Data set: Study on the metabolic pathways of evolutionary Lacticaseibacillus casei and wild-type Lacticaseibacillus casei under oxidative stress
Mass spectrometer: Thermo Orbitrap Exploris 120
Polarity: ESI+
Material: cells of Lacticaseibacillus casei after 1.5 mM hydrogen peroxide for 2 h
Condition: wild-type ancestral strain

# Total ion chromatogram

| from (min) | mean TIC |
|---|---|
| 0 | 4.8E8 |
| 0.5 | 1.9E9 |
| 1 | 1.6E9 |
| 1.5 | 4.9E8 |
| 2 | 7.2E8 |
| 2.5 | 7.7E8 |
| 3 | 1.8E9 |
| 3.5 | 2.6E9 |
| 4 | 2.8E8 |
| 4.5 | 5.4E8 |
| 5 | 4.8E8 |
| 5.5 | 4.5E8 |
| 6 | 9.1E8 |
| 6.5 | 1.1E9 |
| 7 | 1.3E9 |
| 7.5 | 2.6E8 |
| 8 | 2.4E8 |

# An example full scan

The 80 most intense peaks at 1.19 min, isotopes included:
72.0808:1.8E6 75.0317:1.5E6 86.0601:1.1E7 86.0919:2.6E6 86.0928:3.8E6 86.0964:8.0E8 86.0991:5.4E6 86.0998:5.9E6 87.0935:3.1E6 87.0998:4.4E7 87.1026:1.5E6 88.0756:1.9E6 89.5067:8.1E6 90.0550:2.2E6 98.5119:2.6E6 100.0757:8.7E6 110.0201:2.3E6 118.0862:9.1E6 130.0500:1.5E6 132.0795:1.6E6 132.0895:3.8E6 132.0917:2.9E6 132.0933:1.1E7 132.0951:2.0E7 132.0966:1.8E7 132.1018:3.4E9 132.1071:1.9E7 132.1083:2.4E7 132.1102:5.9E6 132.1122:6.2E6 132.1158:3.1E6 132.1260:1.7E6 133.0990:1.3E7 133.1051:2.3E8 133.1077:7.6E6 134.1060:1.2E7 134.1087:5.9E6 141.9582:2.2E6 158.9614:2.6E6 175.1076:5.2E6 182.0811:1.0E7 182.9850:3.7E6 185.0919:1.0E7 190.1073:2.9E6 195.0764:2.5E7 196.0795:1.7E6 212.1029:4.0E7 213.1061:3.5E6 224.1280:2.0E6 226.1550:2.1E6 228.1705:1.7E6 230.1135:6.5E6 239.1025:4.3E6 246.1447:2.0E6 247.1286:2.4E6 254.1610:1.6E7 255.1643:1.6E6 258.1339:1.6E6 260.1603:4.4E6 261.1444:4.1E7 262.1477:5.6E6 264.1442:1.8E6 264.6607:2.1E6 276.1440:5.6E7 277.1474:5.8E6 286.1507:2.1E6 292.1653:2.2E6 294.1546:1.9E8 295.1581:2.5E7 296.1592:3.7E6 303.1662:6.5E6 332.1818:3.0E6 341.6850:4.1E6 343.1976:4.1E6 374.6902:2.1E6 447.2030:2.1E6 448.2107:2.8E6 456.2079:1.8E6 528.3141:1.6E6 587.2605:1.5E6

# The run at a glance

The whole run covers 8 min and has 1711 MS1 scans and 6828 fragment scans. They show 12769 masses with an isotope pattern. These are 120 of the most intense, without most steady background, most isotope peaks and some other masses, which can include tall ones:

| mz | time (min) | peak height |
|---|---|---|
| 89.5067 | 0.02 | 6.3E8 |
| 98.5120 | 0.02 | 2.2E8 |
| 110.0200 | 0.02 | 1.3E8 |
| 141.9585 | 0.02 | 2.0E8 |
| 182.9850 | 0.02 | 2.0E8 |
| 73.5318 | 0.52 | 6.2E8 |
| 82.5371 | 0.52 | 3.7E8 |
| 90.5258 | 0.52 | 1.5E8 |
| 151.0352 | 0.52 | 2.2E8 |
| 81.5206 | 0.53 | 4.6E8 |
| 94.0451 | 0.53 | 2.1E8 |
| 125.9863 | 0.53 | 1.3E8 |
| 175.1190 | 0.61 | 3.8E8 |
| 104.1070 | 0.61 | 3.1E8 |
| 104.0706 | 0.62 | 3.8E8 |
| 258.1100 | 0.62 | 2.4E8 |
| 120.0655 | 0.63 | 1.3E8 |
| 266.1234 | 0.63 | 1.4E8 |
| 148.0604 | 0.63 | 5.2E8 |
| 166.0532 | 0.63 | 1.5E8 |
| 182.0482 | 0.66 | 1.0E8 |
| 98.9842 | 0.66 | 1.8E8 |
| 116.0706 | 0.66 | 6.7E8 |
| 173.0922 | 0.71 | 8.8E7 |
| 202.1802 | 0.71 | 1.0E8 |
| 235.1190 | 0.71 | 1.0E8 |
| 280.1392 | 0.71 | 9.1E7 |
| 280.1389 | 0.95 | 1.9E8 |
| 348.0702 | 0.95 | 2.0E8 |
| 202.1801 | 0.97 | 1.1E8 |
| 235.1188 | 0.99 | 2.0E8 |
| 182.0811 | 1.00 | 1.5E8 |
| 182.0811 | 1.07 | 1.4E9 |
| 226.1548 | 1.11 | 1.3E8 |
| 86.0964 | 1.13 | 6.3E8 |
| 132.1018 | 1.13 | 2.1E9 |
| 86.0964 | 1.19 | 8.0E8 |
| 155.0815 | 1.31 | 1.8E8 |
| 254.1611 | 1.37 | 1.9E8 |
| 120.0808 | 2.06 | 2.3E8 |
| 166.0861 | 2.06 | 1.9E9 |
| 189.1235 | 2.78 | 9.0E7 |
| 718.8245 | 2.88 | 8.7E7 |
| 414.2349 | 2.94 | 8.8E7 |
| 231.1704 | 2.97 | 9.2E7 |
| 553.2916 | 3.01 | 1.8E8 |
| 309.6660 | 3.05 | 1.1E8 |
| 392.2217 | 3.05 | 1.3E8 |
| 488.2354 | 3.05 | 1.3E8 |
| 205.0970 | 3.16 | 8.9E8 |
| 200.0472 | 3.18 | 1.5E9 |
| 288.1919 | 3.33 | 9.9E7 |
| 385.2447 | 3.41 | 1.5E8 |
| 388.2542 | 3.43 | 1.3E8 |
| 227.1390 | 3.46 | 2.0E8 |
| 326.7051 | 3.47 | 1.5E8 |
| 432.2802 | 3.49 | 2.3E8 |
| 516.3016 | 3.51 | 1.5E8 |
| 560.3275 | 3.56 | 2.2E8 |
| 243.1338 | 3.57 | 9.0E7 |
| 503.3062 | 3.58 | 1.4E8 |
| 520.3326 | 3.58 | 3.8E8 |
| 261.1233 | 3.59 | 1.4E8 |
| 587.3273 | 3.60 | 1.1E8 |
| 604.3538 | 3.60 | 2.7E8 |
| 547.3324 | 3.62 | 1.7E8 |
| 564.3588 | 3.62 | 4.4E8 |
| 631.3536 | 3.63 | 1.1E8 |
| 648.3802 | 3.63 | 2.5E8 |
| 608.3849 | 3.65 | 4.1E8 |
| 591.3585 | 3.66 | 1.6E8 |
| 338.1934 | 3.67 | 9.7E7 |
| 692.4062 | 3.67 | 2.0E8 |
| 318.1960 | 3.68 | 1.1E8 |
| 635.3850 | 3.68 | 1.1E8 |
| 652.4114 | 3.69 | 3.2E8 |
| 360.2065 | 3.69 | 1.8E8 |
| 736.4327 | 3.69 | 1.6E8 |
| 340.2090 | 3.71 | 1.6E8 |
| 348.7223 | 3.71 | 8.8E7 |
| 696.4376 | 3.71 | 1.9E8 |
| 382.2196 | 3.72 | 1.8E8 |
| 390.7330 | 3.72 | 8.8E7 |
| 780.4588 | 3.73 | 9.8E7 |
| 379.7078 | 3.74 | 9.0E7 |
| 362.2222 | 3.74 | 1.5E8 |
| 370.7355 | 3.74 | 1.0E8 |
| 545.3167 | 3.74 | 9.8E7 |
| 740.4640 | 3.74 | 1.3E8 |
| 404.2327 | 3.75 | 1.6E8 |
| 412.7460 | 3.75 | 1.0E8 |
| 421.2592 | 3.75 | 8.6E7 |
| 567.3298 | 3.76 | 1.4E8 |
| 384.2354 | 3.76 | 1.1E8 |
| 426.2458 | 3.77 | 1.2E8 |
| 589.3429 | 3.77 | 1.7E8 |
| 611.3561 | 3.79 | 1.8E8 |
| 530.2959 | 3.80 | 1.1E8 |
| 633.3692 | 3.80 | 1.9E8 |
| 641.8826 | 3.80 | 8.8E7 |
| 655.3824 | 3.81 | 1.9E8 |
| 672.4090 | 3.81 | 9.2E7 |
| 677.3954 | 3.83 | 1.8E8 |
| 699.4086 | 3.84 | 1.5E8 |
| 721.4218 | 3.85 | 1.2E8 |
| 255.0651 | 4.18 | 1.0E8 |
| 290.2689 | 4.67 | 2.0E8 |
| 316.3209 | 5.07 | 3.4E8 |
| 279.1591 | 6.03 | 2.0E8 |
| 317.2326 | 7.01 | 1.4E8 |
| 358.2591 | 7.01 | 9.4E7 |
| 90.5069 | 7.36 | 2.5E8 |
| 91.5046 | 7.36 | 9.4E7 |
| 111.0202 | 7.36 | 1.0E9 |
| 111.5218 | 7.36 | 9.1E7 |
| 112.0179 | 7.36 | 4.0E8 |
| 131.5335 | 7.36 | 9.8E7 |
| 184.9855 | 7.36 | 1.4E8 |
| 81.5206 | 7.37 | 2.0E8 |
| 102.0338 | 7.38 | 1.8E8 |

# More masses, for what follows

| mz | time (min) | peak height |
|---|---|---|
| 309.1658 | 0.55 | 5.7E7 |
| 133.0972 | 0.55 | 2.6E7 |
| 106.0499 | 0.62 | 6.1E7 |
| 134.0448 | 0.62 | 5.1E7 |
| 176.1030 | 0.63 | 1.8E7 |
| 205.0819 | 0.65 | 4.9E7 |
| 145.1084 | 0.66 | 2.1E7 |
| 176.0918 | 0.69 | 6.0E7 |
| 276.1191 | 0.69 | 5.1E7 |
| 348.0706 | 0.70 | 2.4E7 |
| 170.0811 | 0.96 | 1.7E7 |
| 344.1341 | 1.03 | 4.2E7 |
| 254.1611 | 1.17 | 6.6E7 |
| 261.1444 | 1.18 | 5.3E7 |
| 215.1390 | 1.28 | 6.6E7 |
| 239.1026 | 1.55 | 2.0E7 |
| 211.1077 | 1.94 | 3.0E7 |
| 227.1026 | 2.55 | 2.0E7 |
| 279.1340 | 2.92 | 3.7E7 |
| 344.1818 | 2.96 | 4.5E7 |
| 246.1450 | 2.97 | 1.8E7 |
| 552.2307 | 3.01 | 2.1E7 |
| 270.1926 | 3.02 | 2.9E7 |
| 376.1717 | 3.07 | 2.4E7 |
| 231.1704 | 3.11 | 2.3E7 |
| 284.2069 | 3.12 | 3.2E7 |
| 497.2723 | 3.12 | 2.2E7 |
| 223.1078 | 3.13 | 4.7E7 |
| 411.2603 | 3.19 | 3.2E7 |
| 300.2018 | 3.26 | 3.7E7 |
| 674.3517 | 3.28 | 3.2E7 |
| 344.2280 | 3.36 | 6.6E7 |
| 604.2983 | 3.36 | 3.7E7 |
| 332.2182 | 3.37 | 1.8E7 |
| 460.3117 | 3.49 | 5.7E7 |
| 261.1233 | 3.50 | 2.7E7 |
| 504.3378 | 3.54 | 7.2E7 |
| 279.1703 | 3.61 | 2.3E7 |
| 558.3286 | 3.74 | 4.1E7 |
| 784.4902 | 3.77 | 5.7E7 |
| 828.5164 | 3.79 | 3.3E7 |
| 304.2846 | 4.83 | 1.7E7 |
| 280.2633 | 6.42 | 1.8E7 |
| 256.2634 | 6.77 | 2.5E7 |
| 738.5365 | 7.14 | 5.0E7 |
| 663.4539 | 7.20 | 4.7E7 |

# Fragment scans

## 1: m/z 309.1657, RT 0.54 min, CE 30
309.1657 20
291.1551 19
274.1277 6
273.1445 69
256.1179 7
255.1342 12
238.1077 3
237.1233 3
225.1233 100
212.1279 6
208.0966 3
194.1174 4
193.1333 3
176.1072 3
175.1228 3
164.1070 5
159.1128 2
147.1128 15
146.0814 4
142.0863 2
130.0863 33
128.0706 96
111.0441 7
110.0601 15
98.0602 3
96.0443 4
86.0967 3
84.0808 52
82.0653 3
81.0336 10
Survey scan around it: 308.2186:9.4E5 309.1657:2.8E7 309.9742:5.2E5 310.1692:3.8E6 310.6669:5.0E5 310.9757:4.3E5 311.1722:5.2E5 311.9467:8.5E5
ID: Losses: H2O (water) to 291.1551, H4O2 (two waters) to 273.1445. Neutral formula C12H24N2O7 ([M+H]+); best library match fructosyl-lysine, SMILES NC(CCCCNCC(=O)C(O)C(O)C(O)CO)C(=O)O. No standard was run, so an isomer is possible.

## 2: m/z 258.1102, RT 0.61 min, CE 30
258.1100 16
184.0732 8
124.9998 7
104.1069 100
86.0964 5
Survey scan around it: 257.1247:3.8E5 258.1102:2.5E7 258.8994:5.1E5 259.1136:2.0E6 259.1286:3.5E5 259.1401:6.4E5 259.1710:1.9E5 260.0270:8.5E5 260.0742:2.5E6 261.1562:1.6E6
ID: The precursor loses C3H6O2 (methyl acetate or propionic acid) to 184.0732. Marker ions: 184.0732 phosphocholine head group, 104.1069 choline. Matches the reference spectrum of Glycero-3-phosphocholine. Formula C8H20NO6P, ion [M+H]+, structure C[N+](C)(C)CCOP(=O)([O-])OCC(O)CO.

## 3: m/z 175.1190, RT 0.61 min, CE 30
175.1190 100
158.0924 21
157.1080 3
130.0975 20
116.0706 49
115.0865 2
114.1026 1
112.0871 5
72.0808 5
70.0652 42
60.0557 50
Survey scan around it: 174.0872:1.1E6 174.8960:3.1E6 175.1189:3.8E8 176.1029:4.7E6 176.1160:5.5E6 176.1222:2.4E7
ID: The precursor loses H3N (ammonia) to 158.0924. Level 2: Arginine | C6H14N4O2 | [M+H]+ | N=C(N)NCCCC(N)C(=O)O

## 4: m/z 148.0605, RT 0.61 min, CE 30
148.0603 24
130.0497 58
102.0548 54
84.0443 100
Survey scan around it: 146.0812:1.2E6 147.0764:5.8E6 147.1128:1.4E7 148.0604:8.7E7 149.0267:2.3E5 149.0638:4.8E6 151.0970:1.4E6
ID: Assigned product ions: 130.0497 C5H8NO3+, 102.0548 C4H8NO2+, 84.0443 C4H6NO+. Putatively glutamic acid (C5H9NO4, [M+H]+): NC(CCC(=O)O)C(=O)O No standard was run, so an isomer is possible.

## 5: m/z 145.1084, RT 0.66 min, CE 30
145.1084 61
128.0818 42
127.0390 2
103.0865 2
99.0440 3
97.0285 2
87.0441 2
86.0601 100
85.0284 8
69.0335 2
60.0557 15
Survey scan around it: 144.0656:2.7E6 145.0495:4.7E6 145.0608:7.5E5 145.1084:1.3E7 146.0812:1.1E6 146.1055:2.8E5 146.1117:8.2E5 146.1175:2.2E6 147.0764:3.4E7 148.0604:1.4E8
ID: Peaks explained: 128.0818 C5H10N3O+, 86.0601 C4H8NO+. Likely 4-guanidinobutanamide, NC(=O)CCCN=C(N)N (C5H12N4O, [M+H]+). (p = 0.81).
Chance of each structure for C5H12N4O [M+H]+:
4-guanidinobutanamide, NC(=O)CCCN=C(N)N (0.81)
none of these (0.19)

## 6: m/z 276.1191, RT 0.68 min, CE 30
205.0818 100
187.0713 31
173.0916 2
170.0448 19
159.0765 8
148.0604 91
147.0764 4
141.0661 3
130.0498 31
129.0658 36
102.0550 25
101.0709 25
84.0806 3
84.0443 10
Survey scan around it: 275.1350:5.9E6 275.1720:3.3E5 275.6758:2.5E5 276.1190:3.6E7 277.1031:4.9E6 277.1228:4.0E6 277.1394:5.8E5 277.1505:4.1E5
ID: Tentatively Ala-Gly-Glu, CC(N)C(=O)NCC(=O)NC(CCC(=O)O)C(=O)O or a related isomer (C10H17N3O6, [M+H]+). (p = 0.55)

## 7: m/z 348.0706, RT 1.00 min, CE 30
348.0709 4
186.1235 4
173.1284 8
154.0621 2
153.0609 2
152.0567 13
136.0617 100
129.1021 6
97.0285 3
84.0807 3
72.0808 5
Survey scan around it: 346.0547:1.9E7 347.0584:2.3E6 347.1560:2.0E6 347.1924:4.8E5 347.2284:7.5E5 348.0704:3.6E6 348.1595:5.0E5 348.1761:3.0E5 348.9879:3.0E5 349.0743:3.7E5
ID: Peaks explained: 136.0617 C5H6N5+, 97.0285 C5H5O2+. Level 3: C10H14N5O7P | [M+H]+ | 3'-AMP or isomer | Nc1ncnc2c1ncn2C1OC(CO)C(OP(=O)(O)O)C1O

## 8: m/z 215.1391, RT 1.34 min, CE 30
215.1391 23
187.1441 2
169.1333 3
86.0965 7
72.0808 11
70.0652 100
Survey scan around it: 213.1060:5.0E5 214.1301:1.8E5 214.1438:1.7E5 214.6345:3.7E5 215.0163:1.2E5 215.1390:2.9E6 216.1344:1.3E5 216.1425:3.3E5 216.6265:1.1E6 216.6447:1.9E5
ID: Marker ions: 72.0808 valine immonium, 70.0652 pyrrolinium (proline/pyrrolidine immonium). Level 2: H-Pro-Val-OH | C10H18N2O3 | [M+H]+ | CC(C)C(NC(=O)C1CCCN1)C(=O)O

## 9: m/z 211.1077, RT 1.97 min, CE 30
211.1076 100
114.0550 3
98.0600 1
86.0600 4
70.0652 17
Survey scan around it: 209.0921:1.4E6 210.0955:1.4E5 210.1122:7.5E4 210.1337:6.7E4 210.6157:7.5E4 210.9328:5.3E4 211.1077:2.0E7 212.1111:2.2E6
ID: Peaks explained: 86.0600 C4H8NO+, 70.0652 C4H8N+. Tentatively Cyclic-Pro-hyp, O=C1C2CC(O)CN2C(=O)C2CCCN12 or a related isomer (C10H14N2O3, [M+H]+). (p = 0.60) Class: Carboxylic acids and derivatives.

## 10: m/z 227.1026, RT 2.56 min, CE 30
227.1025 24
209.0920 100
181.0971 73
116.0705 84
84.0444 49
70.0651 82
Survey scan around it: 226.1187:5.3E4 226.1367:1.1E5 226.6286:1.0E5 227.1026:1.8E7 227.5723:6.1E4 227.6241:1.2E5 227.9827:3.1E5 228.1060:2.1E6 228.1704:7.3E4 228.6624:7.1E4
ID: Fragment formulas: 209.0920 C10H13N2O3+, 181.0971 C9H13N2O2+, 116.0705 C5H10NO2+, 84.0444 C4H6NO+, 70.0651 C4H8N+. C10H14N2O4, seen as [M+H]+. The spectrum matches PyroGlu-Pro, O=C1CCC(C(=O)N2CCCC2C(=O)O)N1 (MSI level 2). No standard was run, so an isomer is possible.

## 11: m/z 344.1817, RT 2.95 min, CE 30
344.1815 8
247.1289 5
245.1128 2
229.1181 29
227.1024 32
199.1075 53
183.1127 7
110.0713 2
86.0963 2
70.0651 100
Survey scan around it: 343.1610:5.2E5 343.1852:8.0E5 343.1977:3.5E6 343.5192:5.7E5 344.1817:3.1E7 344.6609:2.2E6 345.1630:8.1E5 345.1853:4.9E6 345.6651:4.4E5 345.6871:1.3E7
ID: Likely Pro-Glu-Val, CC(C)C(NC(=O)C(CCC(=O)O)NC(=O)C1CCCN1)C(=O)O or a close isomer (C15H25N3O6, [M+H]+). (p = 0.77)

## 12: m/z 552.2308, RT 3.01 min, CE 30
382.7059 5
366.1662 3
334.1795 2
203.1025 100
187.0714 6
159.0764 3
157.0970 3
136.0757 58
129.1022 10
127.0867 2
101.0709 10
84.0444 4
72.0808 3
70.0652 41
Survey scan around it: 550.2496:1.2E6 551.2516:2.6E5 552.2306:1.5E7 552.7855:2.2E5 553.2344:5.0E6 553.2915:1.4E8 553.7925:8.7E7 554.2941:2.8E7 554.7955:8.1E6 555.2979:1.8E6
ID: Fragments: 203.1025 C8H15N2O4+, 136.0757 C8H10NO+, 70.0652 C4H8N+. Tentatively CC(NC(=O)C(N)CC(=O)O)C(=O)NC(Cc1ccc(O)cc1)C(=O)N1CCCC1C(=O)NC(CO)C(=O)O or a related isomer (C24H33N5O10, [M+H]+). (p = 0.52). Class: Polypeptides.
Chance of each structure for C24H33N5O10 [M+H]+:
CC(NC(=O)C(N)CC(=O)O)C(=O)NC(Cc1ccc(O)cc1)C(=O)N1CCCC1C(=O)NC(CO)C(=O)O (0.24)
NCC(=O)NC(CCC(=O)O)C(=O)NC(Cc1ccc(O)cc1)C(=O)N1CCCC1C(=O)NC(CO)C(=O)O (in silico) (0.03)
none of these (0.73)

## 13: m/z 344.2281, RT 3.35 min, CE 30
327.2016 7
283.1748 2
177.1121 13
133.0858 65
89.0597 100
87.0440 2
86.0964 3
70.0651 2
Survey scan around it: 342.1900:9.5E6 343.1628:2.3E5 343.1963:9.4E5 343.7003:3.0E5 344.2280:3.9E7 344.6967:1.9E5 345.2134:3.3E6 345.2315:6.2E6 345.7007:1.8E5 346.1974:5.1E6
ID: Fragment formulas: 133.0858 C6H13O3+, 89.0597 C4H9O2+. [M+NH4]+ of C14H30O8: heptaethylene glycol, OCCOCCOCCOCCOCCOCCOCCO. (p = 0.96).
Chance of each structure for C14H30O8 [M+NH4]+:
heptaethylene glycol, OCCOCCOCCOCCOCCOCCOCCO (0.96)
none of these (0.04)

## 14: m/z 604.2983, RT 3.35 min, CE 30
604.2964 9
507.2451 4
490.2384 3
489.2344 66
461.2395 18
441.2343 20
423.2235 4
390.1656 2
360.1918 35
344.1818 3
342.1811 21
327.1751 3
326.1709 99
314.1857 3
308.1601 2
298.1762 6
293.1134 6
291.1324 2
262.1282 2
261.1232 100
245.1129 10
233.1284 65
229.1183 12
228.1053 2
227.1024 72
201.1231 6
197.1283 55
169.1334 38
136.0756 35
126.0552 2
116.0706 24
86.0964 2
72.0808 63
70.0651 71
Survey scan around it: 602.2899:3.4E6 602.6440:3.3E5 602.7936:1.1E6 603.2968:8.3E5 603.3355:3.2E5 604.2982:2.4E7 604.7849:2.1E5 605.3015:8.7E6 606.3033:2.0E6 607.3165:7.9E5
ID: Peaks explained: 326.1709 C15H24N3O5+, 261.1232 C14H17N2O3+. Likely beta-casochemotide-1, CC(C)C(NC(=O)C1CCCN1C(=O)C(N)Cc1ccc(O)cc1)C(=O)NC(CCC(=O)O)C(=O)N1CCCC1C(=O)O or a close isomer (C29H41N5O9, [M+H]+). (p = 0.72)

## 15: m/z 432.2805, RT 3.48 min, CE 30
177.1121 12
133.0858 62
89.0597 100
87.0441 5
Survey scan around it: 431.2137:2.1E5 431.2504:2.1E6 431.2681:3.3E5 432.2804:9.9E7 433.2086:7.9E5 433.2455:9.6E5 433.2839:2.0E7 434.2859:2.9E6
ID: Assigned product ions: 133.0858 C6H13O3+, 89.0597 C4H9O2+. Likely Nonaethylene glycol, OCCOCCOCCOCCOCCOCCOCCOCCOCCO (C18H38O10, [M+NH4]+). (p = 0.88).
Chance of each structure for C18H38O10 [M+NH4]+:
Nonaethylene glycol, OCCOCCOCCOCCOCCOCCOCCOCCOCCO (0.88)
none of these (0.12)

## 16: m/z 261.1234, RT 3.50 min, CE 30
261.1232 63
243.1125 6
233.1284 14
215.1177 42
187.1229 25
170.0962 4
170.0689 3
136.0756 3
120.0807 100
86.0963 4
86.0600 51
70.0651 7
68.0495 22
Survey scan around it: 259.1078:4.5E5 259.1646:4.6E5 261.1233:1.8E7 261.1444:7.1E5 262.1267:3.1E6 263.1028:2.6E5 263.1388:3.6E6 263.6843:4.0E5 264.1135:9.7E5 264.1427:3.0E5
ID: Assigned product ions: 215.1177 C13H15N2O+, 187.1229 C12H15N2+, 120.0807 C8H10N+, 86.0600 C4H8NO+. Likely cyclo(-L-Phe-D-6-Hyp), O=C1C(Cc2ccccc2)N=C(O)C2(O)CCCN12 or a close isomer (C14H16N2O3, [M+H]+). (p = 0.74)

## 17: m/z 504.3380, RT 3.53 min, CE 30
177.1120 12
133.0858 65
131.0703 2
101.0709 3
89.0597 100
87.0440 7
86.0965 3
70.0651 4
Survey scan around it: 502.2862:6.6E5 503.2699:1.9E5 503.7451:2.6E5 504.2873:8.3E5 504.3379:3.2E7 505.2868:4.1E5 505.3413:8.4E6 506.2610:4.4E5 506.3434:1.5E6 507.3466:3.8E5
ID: Fragment formulas: 177.1120 C8H17O4+, 133.0858 C6H13O3+, 89.0597 C4H9O2+. Tentatively CCOCCOCCOCCOCCOCCOCCOCCOCCOCCOCCO (C22H46O11, [M+NH4]+). (p = 0.63).
Chance of each structure for C22H46O11 [M+NH4]+:
CCOCCOCCOCCOCCOCCOCCOCCOCCOCCOCCO (0.63)
OCCOCCOCCOCCOCCCCOCCOCCOCCOCCOCCO (0.03)
none of these (0.34)

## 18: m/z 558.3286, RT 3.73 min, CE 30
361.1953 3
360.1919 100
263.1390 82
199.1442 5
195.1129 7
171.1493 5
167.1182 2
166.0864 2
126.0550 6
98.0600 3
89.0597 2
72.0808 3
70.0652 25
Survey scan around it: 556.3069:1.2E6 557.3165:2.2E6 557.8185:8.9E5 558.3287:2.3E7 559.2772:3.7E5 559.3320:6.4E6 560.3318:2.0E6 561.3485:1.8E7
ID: Assigned ions: 360.1919 C19H26N3O4+, 263.1390 C14H19N2O3+, 195.1129 C10H15N2O2+, 70.0652 C4H8N+. Likely CC(C)C(N)C(=O)NC(C(=O)N1CCCC1C(=O)N1CCCC1C(=O)NC(Cc1ccccc1)C(=O)O)C(C)C or a close isomer (C29H43N5O6, [M+H]+). (p = 0.79)

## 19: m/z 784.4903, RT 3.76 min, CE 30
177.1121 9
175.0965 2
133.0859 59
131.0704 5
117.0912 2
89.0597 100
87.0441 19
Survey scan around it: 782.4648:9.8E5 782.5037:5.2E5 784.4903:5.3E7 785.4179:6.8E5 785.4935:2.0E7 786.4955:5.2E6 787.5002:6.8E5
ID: Peaks explained: 133.0859 C6H13O3+, 89.0597 C4H9O2+. Likely HO-PEG17-OH, OCCOCCOCCOCCOCCOCCOCCOCCOCCOCCOCCOCCOCCOCCOCCOCCOCCO (C34H70O18, [M+NH4]+). (p = 0.87). Class: Organooxygen compounds.
Chance of each structure for C34H70O18 [M+NH4]+:
HO-PEG17-OH, OCCOCCOCCOCCOCCOCCOCCOCCOCCOCCOCCOCCOCCOCCOCCOCCOCCO (0.87)
none of these (0.13)

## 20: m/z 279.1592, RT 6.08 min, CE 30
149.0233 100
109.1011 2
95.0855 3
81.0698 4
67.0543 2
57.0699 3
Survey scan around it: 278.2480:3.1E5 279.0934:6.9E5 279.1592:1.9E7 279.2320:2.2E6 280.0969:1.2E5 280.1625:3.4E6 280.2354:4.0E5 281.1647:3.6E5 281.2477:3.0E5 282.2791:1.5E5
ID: Fragment formulas: 149.0233 C8H5O3+, 95.0855 C7H11+, 81.0698 C6H9+. Putatively Dibutyl phthalate (C16H22O4, [M+H]+): c1ccc(C(=O)OCCCC)c(C(=O)OCCCC)c1 No standard was run, so an isomer is possible.

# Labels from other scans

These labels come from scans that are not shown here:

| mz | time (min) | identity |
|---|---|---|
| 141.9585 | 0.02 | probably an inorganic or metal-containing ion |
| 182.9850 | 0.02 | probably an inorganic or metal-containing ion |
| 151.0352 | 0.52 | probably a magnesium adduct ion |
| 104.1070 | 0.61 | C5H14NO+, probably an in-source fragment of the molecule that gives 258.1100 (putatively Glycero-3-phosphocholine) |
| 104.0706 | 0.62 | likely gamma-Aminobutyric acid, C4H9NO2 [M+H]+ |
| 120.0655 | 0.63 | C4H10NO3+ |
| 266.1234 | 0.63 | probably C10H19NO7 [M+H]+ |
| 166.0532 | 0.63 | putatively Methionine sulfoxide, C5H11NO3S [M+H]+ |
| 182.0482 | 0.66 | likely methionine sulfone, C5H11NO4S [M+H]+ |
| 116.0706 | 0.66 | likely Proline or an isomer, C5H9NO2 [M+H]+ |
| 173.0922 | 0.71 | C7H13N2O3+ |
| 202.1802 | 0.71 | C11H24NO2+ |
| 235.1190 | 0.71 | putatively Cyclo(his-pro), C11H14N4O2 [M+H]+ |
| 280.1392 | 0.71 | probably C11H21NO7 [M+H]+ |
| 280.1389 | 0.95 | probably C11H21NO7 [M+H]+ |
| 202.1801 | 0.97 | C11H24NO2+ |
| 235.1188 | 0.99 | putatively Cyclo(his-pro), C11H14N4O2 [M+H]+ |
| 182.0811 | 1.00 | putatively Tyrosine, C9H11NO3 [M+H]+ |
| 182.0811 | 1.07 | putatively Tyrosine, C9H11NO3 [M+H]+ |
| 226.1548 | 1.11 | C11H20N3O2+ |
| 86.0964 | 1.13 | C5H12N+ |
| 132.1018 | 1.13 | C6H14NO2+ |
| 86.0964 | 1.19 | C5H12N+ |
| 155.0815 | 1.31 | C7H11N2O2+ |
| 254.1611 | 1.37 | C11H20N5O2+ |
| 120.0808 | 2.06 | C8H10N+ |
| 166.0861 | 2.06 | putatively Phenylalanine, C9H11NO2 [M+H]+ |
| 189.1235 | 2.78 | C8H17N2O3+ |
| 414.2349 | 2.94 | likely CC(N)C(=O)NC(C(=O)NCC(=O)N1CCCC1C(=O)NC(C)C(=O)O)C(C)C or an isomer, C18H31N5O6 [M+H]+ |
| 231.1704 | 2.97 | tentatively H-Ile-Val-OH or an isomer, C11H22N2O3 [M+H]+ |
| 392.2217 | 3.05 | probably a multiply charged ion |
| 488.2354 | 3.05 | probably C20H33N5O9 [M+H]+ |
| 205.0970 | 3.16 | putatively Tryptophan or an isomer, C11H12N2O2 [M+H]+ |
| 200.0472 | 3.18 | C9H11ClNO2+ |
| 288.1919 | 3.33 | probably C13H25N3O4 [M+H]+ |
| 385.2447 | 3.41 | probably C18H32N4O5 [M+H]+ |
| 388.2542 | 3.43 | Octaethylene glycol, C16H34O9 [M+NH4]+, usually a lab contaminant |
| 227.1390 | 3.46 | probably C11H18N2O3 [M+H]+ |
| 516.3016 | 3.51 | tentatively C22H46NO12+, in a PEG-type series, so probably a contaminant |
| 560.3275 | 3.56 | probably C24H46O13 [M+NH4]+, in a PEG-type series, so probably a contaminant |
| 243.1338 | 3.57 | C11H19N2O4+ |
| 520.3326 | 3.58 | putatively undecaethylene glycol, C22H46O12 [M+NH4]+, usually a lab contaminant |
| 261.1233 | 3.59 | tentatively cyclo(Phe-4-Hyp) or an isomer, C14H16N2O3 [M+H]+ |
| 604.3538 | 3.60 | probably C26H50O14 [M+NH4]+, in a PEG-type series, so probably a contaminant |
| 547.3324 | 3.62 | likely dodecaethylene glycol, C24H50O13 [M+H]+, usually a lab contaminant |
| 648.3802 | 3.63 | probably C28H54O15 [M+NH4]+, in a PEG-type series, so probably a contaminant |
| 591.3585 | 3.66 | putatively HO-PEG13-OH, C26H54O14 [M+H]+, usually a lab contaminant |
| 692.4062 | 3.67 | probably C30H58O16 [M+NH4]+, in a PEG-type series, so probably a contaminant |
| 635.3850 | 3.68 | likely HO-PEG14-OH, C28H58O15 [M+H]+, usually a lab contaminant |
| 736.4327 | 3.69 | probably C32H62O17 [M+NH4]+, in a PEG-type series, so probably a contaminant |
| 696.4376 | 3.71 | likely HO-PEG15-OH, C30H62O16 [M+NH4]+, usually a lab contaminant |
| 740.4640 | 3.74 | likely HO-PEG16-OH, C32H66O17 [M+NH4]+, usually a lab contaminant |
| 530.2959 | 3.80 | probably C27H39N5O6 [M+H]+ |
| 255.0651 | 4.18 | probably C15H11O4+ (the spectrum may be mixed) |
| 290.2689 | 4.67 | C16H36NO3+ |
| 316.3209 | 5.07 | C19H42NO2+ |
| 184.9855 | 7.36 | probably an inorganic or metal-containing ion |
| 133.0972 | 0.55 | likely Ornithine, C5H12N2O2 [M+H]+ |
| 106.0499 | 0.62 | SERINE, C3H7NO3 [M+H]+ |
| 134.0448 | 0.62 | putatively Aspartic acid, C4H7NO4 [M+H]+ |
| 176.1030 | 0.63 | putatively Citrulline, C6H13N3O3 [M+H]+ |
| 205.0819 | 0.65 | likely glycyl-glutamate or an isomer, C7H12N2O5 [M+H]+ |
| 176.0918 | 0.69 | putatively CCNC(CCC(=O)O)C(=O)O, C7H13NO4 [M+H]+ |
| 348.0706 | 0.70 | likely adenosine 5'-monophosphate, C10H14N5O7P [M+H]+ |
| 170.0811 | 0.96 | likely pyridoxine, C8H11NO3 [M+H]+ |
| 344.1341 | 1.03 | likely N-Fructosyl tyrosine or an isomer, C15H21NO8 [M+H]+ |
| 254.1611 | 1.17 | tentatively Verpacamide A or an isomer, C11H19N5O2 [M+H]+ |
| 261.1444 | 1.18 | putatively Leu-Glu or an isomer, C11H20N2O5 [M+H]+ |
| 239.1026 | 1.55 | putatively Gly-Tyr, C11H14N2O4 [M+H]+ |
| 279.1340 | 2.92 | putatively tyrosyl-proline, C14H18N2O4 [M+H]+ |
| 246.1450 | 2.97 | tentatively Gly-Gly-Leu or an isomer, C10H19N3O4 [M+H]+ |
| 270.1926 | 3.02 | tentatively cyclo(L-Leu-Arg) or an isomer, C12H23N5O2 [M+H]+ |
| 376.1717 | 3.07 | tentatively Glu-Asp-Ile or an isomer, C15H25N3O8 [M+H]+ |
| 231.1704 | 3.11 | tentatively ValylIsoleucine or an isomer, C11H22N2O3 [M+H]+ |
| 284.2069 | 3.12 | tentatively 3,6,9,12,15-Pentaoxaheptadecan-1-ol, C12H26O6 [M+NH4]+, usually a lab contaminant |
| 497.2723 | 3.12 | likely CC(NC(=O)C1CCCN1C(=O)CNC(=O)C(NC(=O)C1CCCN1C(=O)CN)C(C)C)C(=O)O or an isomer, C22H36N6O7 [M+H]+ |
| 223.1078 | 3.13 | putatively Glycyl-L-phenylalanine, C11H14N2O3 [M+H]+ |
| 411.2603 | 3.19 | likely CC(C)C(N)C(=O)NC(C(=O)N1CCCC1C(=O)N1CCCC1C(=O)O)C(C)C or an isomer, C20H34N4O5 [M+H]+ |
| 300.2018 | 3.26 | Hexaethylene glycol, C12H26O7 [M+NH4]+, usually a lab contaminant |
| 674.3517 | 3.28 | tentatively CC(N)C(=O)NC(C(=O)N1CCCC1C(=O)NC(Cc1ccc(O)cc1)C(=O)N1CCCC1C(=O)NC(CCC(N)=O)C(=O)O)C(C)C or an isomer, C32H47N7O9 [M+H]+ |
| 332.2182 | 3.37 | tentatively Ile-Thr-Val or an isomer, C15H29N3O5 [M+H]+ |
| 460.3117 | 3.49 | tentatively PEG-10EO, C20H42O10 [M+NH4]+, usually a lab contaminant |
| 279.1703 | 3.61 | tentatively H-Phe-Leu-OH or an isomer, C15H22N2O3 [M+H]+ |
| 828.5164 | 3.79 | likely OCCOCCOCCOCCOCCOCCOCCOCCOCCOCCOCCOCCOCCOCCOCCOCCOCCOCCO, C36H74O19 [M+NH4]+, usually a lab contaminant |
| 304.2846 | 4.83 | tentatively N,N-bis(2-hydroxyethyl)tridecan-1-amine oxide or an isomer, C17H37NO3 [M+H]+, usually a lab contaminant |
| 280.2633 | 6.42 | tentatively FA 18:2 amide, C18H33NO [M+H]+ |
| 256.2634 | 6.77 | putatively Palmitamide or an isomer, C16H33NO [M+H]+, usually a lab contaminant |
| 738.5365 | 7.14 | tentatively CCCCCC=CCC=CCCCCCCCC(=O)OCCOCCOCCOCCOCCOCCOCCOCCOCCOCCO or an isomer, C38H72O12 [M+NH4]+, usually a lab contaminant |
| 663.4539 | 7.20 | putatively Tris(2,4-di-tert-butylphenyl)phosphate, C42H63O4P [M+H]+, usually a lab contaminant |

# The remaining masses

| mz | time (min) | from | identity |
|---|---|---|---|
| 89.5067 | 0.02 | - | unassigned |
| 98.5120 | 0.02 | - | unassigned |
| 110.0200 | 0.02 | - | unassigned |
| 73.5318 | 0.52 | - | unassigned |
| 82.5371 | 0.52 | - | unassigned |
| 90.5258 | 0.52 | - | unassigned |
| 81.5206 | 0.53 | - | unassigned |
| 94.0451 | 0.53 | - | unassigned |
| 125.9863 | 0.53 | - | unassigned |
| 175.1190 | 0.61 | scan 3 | putatively Arginine, C6H14N4O2 [M+H]+ |
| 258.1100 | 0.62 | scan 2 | putatively Glycero-3-phosphocholine, C8H20NO6P [M+H]+ |
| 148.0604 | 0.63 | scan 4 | putatively glutamic acid, C5H9NO4 [M+H]+ |
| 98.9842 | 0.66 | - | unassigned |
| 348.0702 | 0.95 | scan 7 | tentatively 3'-AMP or an isomer, C10H14N5O7P [M+H]+ |
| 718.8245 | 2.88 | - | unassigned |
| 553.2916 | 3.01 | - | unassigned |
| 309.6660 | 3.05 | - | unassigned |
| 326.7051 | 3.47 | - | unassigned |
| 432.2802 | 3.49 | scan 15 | likely Nonaethylene glycol, C18H38O10 [M+NH4]+, usually a lab contaminant |
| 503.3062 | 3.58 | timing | probably [M+H]+ of the molecule that gives 520.3326 (putatively undecaethylene glycol), usually a lab contaminant |
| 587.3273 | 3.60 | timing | probably [M+H]+ of the molecule that gives 604.3538 (C26H50O14), in a PEG-type series, so probably a contaminant |
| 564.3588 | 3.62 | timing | probably [M+NH4]+ of the molecule that gives 547.3324 (likely dodecaethylene glycol), usually a lab contaminant |
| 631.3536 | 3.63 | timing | probably [M+H]+ of the molecule that gives 648.3802 (C28H54O15), in a PEG-type series, so probably a contaminant |
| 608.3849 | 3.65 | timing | probably [M+NH4]+ of the molecule that gives 591.3585 (putatively HO-PEG13-OH), usually a lab contaminant |
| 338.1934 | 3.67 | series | likely a PEG-type polymer or detergent, in a series with steps of C2H4O |
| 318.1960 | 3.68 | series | likely a PEG-type polymer or detergent, in a series with steps of C2H4O |
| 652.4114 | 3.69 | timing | probably [M+NH4]+ of the molecule that gives 635.3850 (likely HO-PEG14-OH), usually a lab contaminant |
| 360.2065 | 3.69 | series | likely a PEG-type polymer or detergent, in a series with steps of C2H4O |
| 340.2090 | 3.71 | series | likely a PEG-type polymer or detergent, in a series with steps of C2H4O |
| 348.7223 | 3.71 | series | likely a PEG-type polymer or detergent, in a series with steps of C2H4O |
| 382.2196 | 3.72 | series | likely a PEG-type polymer or detergent, in a series with steps of C2H4O |
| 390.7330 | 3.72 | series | likely a PEG-type polymer or detergent, in a series with steps of C2H4O |
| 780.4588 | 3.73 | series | likely a PEG-type polymer or detergent, in a series with steps of C2H4O |
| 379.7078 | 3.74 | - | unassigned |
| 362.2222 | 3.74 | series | likely a PEG-type polymer or detergent, in a series with steps of C2H4O |
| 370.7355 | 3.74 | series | likely a PEG-type polymer or detergent, in a series with steps of C2H4O |
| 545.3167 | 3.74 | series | likely a PEG-type polymer or detergent, in a series with steps of C2H4O |
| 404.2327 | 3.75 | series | likely a PEG-type polymer or detergent, in a series with steps of C2H4O |
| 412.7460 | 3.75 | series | likely a PEG-type polymer or detergent, in a series with steps of C2H4O |
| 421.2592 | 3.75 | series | likely a PEG-type polymer or detergent, in a series with steps of C2H4O |
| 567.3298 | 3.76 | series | likely a PEG-type polymer or detergent, in a series with steps of C2H4O |
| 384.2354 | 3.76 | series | likely a PEG-type polymer or detergent, in a series with steps of C2H4O |
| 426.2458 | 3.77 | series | likely a PEG-type polymer or detergent, in a series with steps of C2H4O |
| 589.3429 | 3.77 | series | likely a PEG-type polymer or detergent, in a series with steps of C2H4O |
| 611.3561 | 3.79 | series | likely a PEG-type polymer or detergent, in a series with steps of C2H4O |
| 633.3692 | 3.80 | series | likely a PEG-type polymer or detergent, in a series with steps of C2H4O |
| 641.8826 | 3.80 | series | likely a PEG-type polymer or detergent, in a series with steps of C2H4O |
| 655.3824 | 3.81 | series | likely a PEG-type polymer or detergent, in a series with steps of C2H4O |
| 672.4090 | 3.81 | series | likely a PEG-type polymer or detergent, in a series with steps of C2H4O |
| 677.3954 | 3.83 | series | likely a PEG-type polymer or detergent, in a series with steps of C2H4O |
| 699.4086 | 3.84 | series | likely a PEG-type polymer or detergent, in a series with steps of C2H4O |
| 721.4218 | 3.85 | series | likely a PEG-type polymer or detergent, in a series with steps of C2H4O |
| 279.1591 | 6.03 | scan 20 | putatively Dibutyl phthalate or an isomer, C16H22O4 [M+H]+, usually a lab contaminant |
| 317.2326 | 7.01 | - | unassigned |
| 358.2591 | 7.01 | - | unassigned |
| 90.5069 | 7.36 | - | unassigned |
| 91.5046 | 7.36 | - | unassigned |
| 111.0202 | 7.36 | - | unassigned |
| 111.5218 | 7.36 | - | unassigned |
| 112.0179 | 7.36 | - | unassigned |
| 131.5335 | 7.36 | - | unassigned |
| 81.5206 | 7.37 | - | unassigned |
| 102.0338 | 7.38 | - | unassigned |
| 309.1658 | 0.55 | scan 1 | putatively fructosyl-lysine, C12H24N2O7 [M+H]+ |
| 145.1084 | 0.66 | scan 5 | likely 4-guanidinobutanamide, C5H12N4O [M+H]+ |
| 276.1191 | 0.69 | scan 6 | tentatively Ala-Gly-Glu or an isomer, C10H17N3O6 [M+H]+ |
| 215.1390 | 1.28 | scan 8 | putatively H-Pro-Val-OH, C10H18N2O3 [M+H]+ |
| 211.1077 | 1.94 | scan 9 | tentatively Cyclic-Pro-hyp or an isomer, C10H14N2O3 [M+H]+ |
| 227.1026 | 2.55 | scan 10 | putatively PyroGlu-Pro, C10H14N2O4 [M+H]+ |
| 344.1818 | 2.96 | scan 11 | likely Pro-Glu-Val or an isomer, C15H25N3O6 [M+H]+ |
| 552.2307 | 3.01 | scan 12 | tentatively CC(NC(=O)C(N)CC(=O)O)C(=O)NC(Cc1ccc(O)cc1)C(=O)N1CCCC1C(=O)NC(CO)C(=O)O or an isomer, C24H33N5O10 [M+H]+ |
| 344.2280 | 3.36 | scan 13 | heptaethylene glycol, C14H30O8 [M+NH4]+, usually a lab contaminant |
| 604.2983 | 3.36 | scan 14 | likely beta-casochemotide-1 or an isomer, C29H41N5O9 [M+H]+ |
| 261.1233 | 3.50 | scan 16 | likely cyclo(-L-Phe-D-6-Hyp) or an isomer, C14H16N2O3 [M+H]+ |
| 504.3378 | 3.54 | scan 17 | tentatively CCOCCOCCOCCOCCOCCOCCOCCOCCOCCOCCO, C22H46O11 [M+NH4]+, usually a lab contaminant |
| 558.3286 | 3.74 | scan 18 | likely CC(C)C(N)C(=O)NC(C(=O)N1CCCC1C(=O)N1CCCC1C(=O)NC(Cc1ccccc1)C(=O)O)C(C)C or an isomer, C29H43N5O6 [M+H]+ |
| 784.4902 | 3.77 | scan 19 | likely HO-PEG17-OH, C34H70O18 [M+NH4]+, usually a lab contaminant |

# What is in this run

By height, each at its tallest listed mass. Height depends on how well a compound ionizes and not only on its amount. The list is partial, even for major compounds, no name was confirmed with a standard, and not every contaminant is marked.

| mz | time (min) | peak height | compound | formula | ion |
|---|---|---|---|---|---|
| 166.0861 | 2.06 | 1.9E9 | putatively Phenylalanine | C9H11NO2 | [M+H]+ |
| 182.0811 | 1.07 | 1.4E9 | putatively Tyrosine | C9H11NO3 | [M+H]+ |
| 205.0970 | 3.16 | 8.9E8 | putatively Tryptophan or an isomer | C11H12N2O2 | [M+H]+ |
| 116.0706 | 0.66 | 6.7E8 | likely Proline or an isomer | C5H9NO2 | [M+H]+ |
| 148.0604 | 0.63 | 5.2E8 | putatively glutamic acid | C5H9NO4 | [M+H]+ |
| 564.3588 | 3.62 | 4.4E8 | likely dodecaethylene glycol, usually a lab contaminant | C24H50O13 | probably [M+NH4]+ |
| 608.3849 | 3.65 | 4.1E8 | putatively HO-PEG13-OH, usually a lab contaminant | C26H54O14 | probably [M+NH4]+ |
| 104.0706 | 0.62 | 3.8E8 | likely gamma-Aminobutyric acid | C4H9NO2 | [M+H]+ |
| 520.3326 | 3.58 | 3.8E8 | putatively undecaethylene glycol, usually a lab contaminant | C22H46O12 | [M+NH4]+ |
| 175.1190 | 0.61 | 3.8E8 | putatively Arginine | C6H14N4O2 | [M+H]+ |
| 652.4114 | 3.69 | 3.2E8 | likely HO-PEG14-OH, usually a lab contaminant | C28H58O15 | probably [M+NH4]+ |
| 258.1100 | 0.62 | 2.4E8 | putatively Glycero-3-phosphocholine | C8H20NO6P | [M+H]+ |
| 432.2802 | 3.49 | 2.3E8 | likely Nonaethylene glycol, usually a lab contaminant | C18H38O10 | [M+NH4]+ |
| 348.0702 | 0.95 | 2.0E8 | tentatively 3'-AMP or an isomer | C10H14N5O7P | [M+H]+ |
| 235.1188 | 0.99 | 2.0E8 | putatively Cyclo(his-pro) | C11H14N4O2 | [M+H]+ |
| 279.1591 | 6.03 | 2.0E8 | putatively Dibutyl phthalate or an isomer, usually a lab contaminant | C16H22O4 | [M+H]+ |
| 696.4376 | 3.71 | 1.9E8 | likely HO-PEG15-OH, usually a lab contaminant | C30H62O16 | [M+NH4]+ |
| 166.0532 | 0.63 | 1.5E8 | putatively Methionine sulfoxide | C5H11NO3S | [M+H]+ |
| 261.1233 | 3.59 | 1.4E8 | tentatively cyclo(Phe-4-Hyp) or an isomer | C14H16N2O3 | [M+H]+ |
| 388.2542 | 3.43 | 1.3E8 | Octaethylene glycol, usually a lab contaminant | C16H34O9 | [M+NH4]+ |
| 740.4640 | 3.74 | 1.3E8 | likely HO-PEG16-OH, usually a lab contaminant | C32H66O17 | [M+NH4]+ |
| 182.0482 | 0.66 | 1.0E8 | likely methionine sulfone | C5H11NO4S | [M+H]+ |
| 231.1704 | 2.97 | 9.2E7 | tentatively H-Ile-Val-OH or an isomer | C11H22N2O3 | [M+H]+ |
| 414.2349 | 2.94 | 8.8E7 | likely CC(N)C(=O)NC(C(=O)NCC(=O)N1CCCC1C(=O)NC(C)C(=O)O)C(C)C or an isomer | C18H31N5O6 | [M+H]+ |
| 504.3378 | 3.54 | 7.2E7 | tentatively CCOCCOCCOCCOCCOCCOCCOCCOCCOCCOCCO, usually a lab contaminant | C22H46O11 | [M+NH4]+ |
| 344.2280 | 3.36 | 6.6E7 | heptaethylene glycol, usually a lab contaminant | C14H30O8 | [M+NH4]+ |
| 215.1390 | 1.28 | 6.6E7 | putatively H-Pro-Val-OH | C10H18N2O3 | [M+H]+ |
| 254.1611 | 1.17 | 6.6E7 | tentatively Verpacamide A or an isomer | C11H19N5O2 | [M+H]+ |
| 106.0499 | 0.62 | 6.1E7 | SERINE | C3H7NO3 | [M+H]+ |
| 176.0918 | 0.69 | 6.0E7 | putatively CCNC(CCC(=O)O)C(=O)O | C7H13NO4 | [M+H]+ |
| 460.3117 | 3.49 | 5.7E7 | tentatively PEG-10EO, usually a lab contaminant | C20H42O10 | [M+NH4]+ |
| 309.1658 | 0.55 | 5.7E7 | putatively fructosyl-lysine | C12H24N2O7 | [M+H]+ |
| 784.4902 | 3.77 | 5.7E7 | likely HO-PEG17-OH, usually a lab contaminant | C34H70O18 | [M+NH4]+ |
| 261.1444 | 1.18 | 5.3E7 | putatively Leu-Glu or an isomer | C11H20N2O5 | [M+H]+ |
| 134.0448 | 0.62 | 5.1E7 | putatively Aspartic acid | C4H7NO4 | [M+H]+ |
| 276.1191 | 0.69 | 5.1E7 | tentatively Ala-Gly-Glu or an isomer | C10H17N3O6 | [M+H]+ |
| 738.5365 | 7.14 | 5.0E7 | tentatively CCCCCC=CCC=CCCCCCCCC(=O)OCCOCCOCCOCCOCCOCCOCCOCCOCCOCCO or an isomer, usually a lab contaminant | C38H72O12 | [M+NH4]+ |
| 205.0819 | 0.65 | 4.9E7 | likely glycyl-glutamate or an isomer | C7H12N2O5 | [M+H]+ |
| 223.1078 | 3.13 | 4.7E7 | putatively Glycyl-L-phenylalanine | C11H14N2O3 | [M+H]+ |
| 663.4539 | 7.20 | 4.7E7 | putatively Tris(2,4-di-tert-butylphenyl)phosphate, usually a lab contaminant | C42H63O4P | [M+H]+ |
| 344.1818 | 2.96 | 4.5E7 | likely Pro-Glu-Val or an isomer | C15H25N3O6 | [M+H]+ |
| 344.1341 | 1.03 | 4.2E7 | likely N-Fructosyl tyrosine or an isomer | C15H21NO8 | [M+H]+ |
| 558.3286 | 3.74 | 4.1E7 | likely CC(C)C(N)C(=O)NC(C(=O)N1CCCC1C(=O)N1CCCC1C(=O)NC(Cc1ccccc1)C(=O)O)C(C)C or an isomer | C29H43N5O6 | [M+H]+ |
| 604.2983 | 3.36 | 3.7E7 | likely beta-casochemotide-1 or an isomer | C29H41N5O9 | [M+H]+ |
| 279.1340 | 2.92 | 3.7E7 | putatively tyrosyl-proline | C14H18N2O4 | [M+H]+ |
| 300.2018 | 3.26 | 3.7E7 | Hexaethylene glycol, usually a lab contaminant | C12H26O7 | [M+NH4]+ |
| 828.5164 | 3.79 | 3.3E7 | likely OCCOCCOCCOCCOCCOCCOCCOCCOCCOCCOCCOCCOCCOCCOCCOCCOCCOCCO, usually a lab contaminant | C36H74O19 | [M+NH4]+ |
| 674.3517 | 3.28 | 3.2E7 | tentatively CC(N)C(=O)NC(C(=O)N1CCCC1C(=O)NC(Cc1ccc(O)cc1)C(=O)N1CCCC1C(=O)NC(CCC(N)=O)C(=O)O)C(C)C or an isomer | C32H47N7O9 | [M+H]+ |
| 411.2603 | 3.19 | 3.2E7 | likely CC(C)C(N)C(=O)NC(C(=O)N1CCCC1C(=O)N1CCCC1C(=O)O)C(C)C or an isomer | C20H34N4O5 | [M+H]+ |
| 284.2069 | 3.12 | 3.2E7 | tentatively 3,6,9,12,15-Pentaoxaheptadecan-1-ol, usually a lab contaminant | C12H26O6 | [M+NH4]+ |
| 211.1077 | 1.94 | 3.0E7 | tentatively Cyclic-Pro-hyp or an isomer | C10H14N2O3 | [M+H]+ |
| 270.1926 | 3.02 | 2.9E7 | tentatively cyclo(L-Leu-Arg) or an isomer | C12H23N5O2 | [M+H]+ |
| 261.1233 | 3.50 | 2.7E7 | likely cyclo(-L-Phe-D-6-Hyp) or an isomer | C14H16N2O3 | [M+H]+ |
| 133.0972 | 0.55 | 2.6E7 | likely Ornithine | C5H12N2O2 | [M+H]+ |
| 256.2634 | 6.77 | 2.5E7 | putatively Palmitamide or an isomer, usually a lab contaminant | C16H33NO | [M+H]+ |
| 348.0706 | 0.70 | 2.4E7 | likely adenosine 5'-monophosphate | C10H14N5O7P | [M+H]+ |
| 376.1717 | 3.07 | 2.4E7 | tentatively Glu-Asp-Ile or an isomer | C15H25N3O8 | [M+H]+ |
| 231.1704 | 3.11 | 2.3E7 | tentatively ValylIsoleucine or an isomer | C11H22N2O3 | [M+H]+ |
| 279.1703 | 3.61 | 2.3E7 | tentatively H-Phe-Leu-OH or an isomer | C15H22N2O3 | [M+H]+ |
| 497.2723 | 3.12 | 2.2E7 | likely CC(NC(=O)C1CCCN1C(=O)CNC(=O)C(NC(=O)C1CCCN1C(=O)CN)C(C)C)C(=O)O or an isomer | C22H36N6O7 | [M+H]+ |
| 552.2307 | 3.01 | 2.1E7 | tentatively CC(NC(=O)C(N)CC(=O)O)C(=O)NC(Cc1ccc(O)cc1)C(=O)N1CCCC1C(=O)NC(CO)C(=O)O or an isomer | C24H33N5O10 | [M+H]+ |
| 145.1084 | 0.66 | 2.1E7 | likely 4-guanidinobutanamide | C5H12N4O | [M+H]+ |
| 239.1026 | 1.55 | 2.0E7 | putatively Gly-Tyr | C11H14N2O4 | [M+H]+ |
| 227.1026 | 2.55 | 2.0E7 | putatively PyroGlu-Pro | C10H14N2O4 | [M+H]+ |
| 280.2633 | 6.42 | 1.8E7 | tentatively FA 18:2 amide | C18H33NO | [M+H]+ |
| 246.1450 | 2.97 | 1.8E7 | tentatively Gly-Gly-Leu or an isomer | C10H19N3O4 | [M+H]+ |
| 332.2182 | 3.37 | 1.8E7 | tentatively Ile-Thr-Val or an isomer | C15H29N3O5 | [M+H]+ |
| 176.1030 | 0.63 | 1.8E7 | putatively Citrulline | C6H13N3O3 | [M+H]+ |
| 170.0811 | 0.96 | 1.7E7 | likely pyridoxine | C8H11NO3 | [M+H]+ |
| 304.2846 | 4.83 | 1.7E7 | tentatively N,N-bis(2-hydroxyethyl)tridecan-1-amine oxide or an isomer, usually a lab contaminant | C17H37NO3 | [M+H]+ |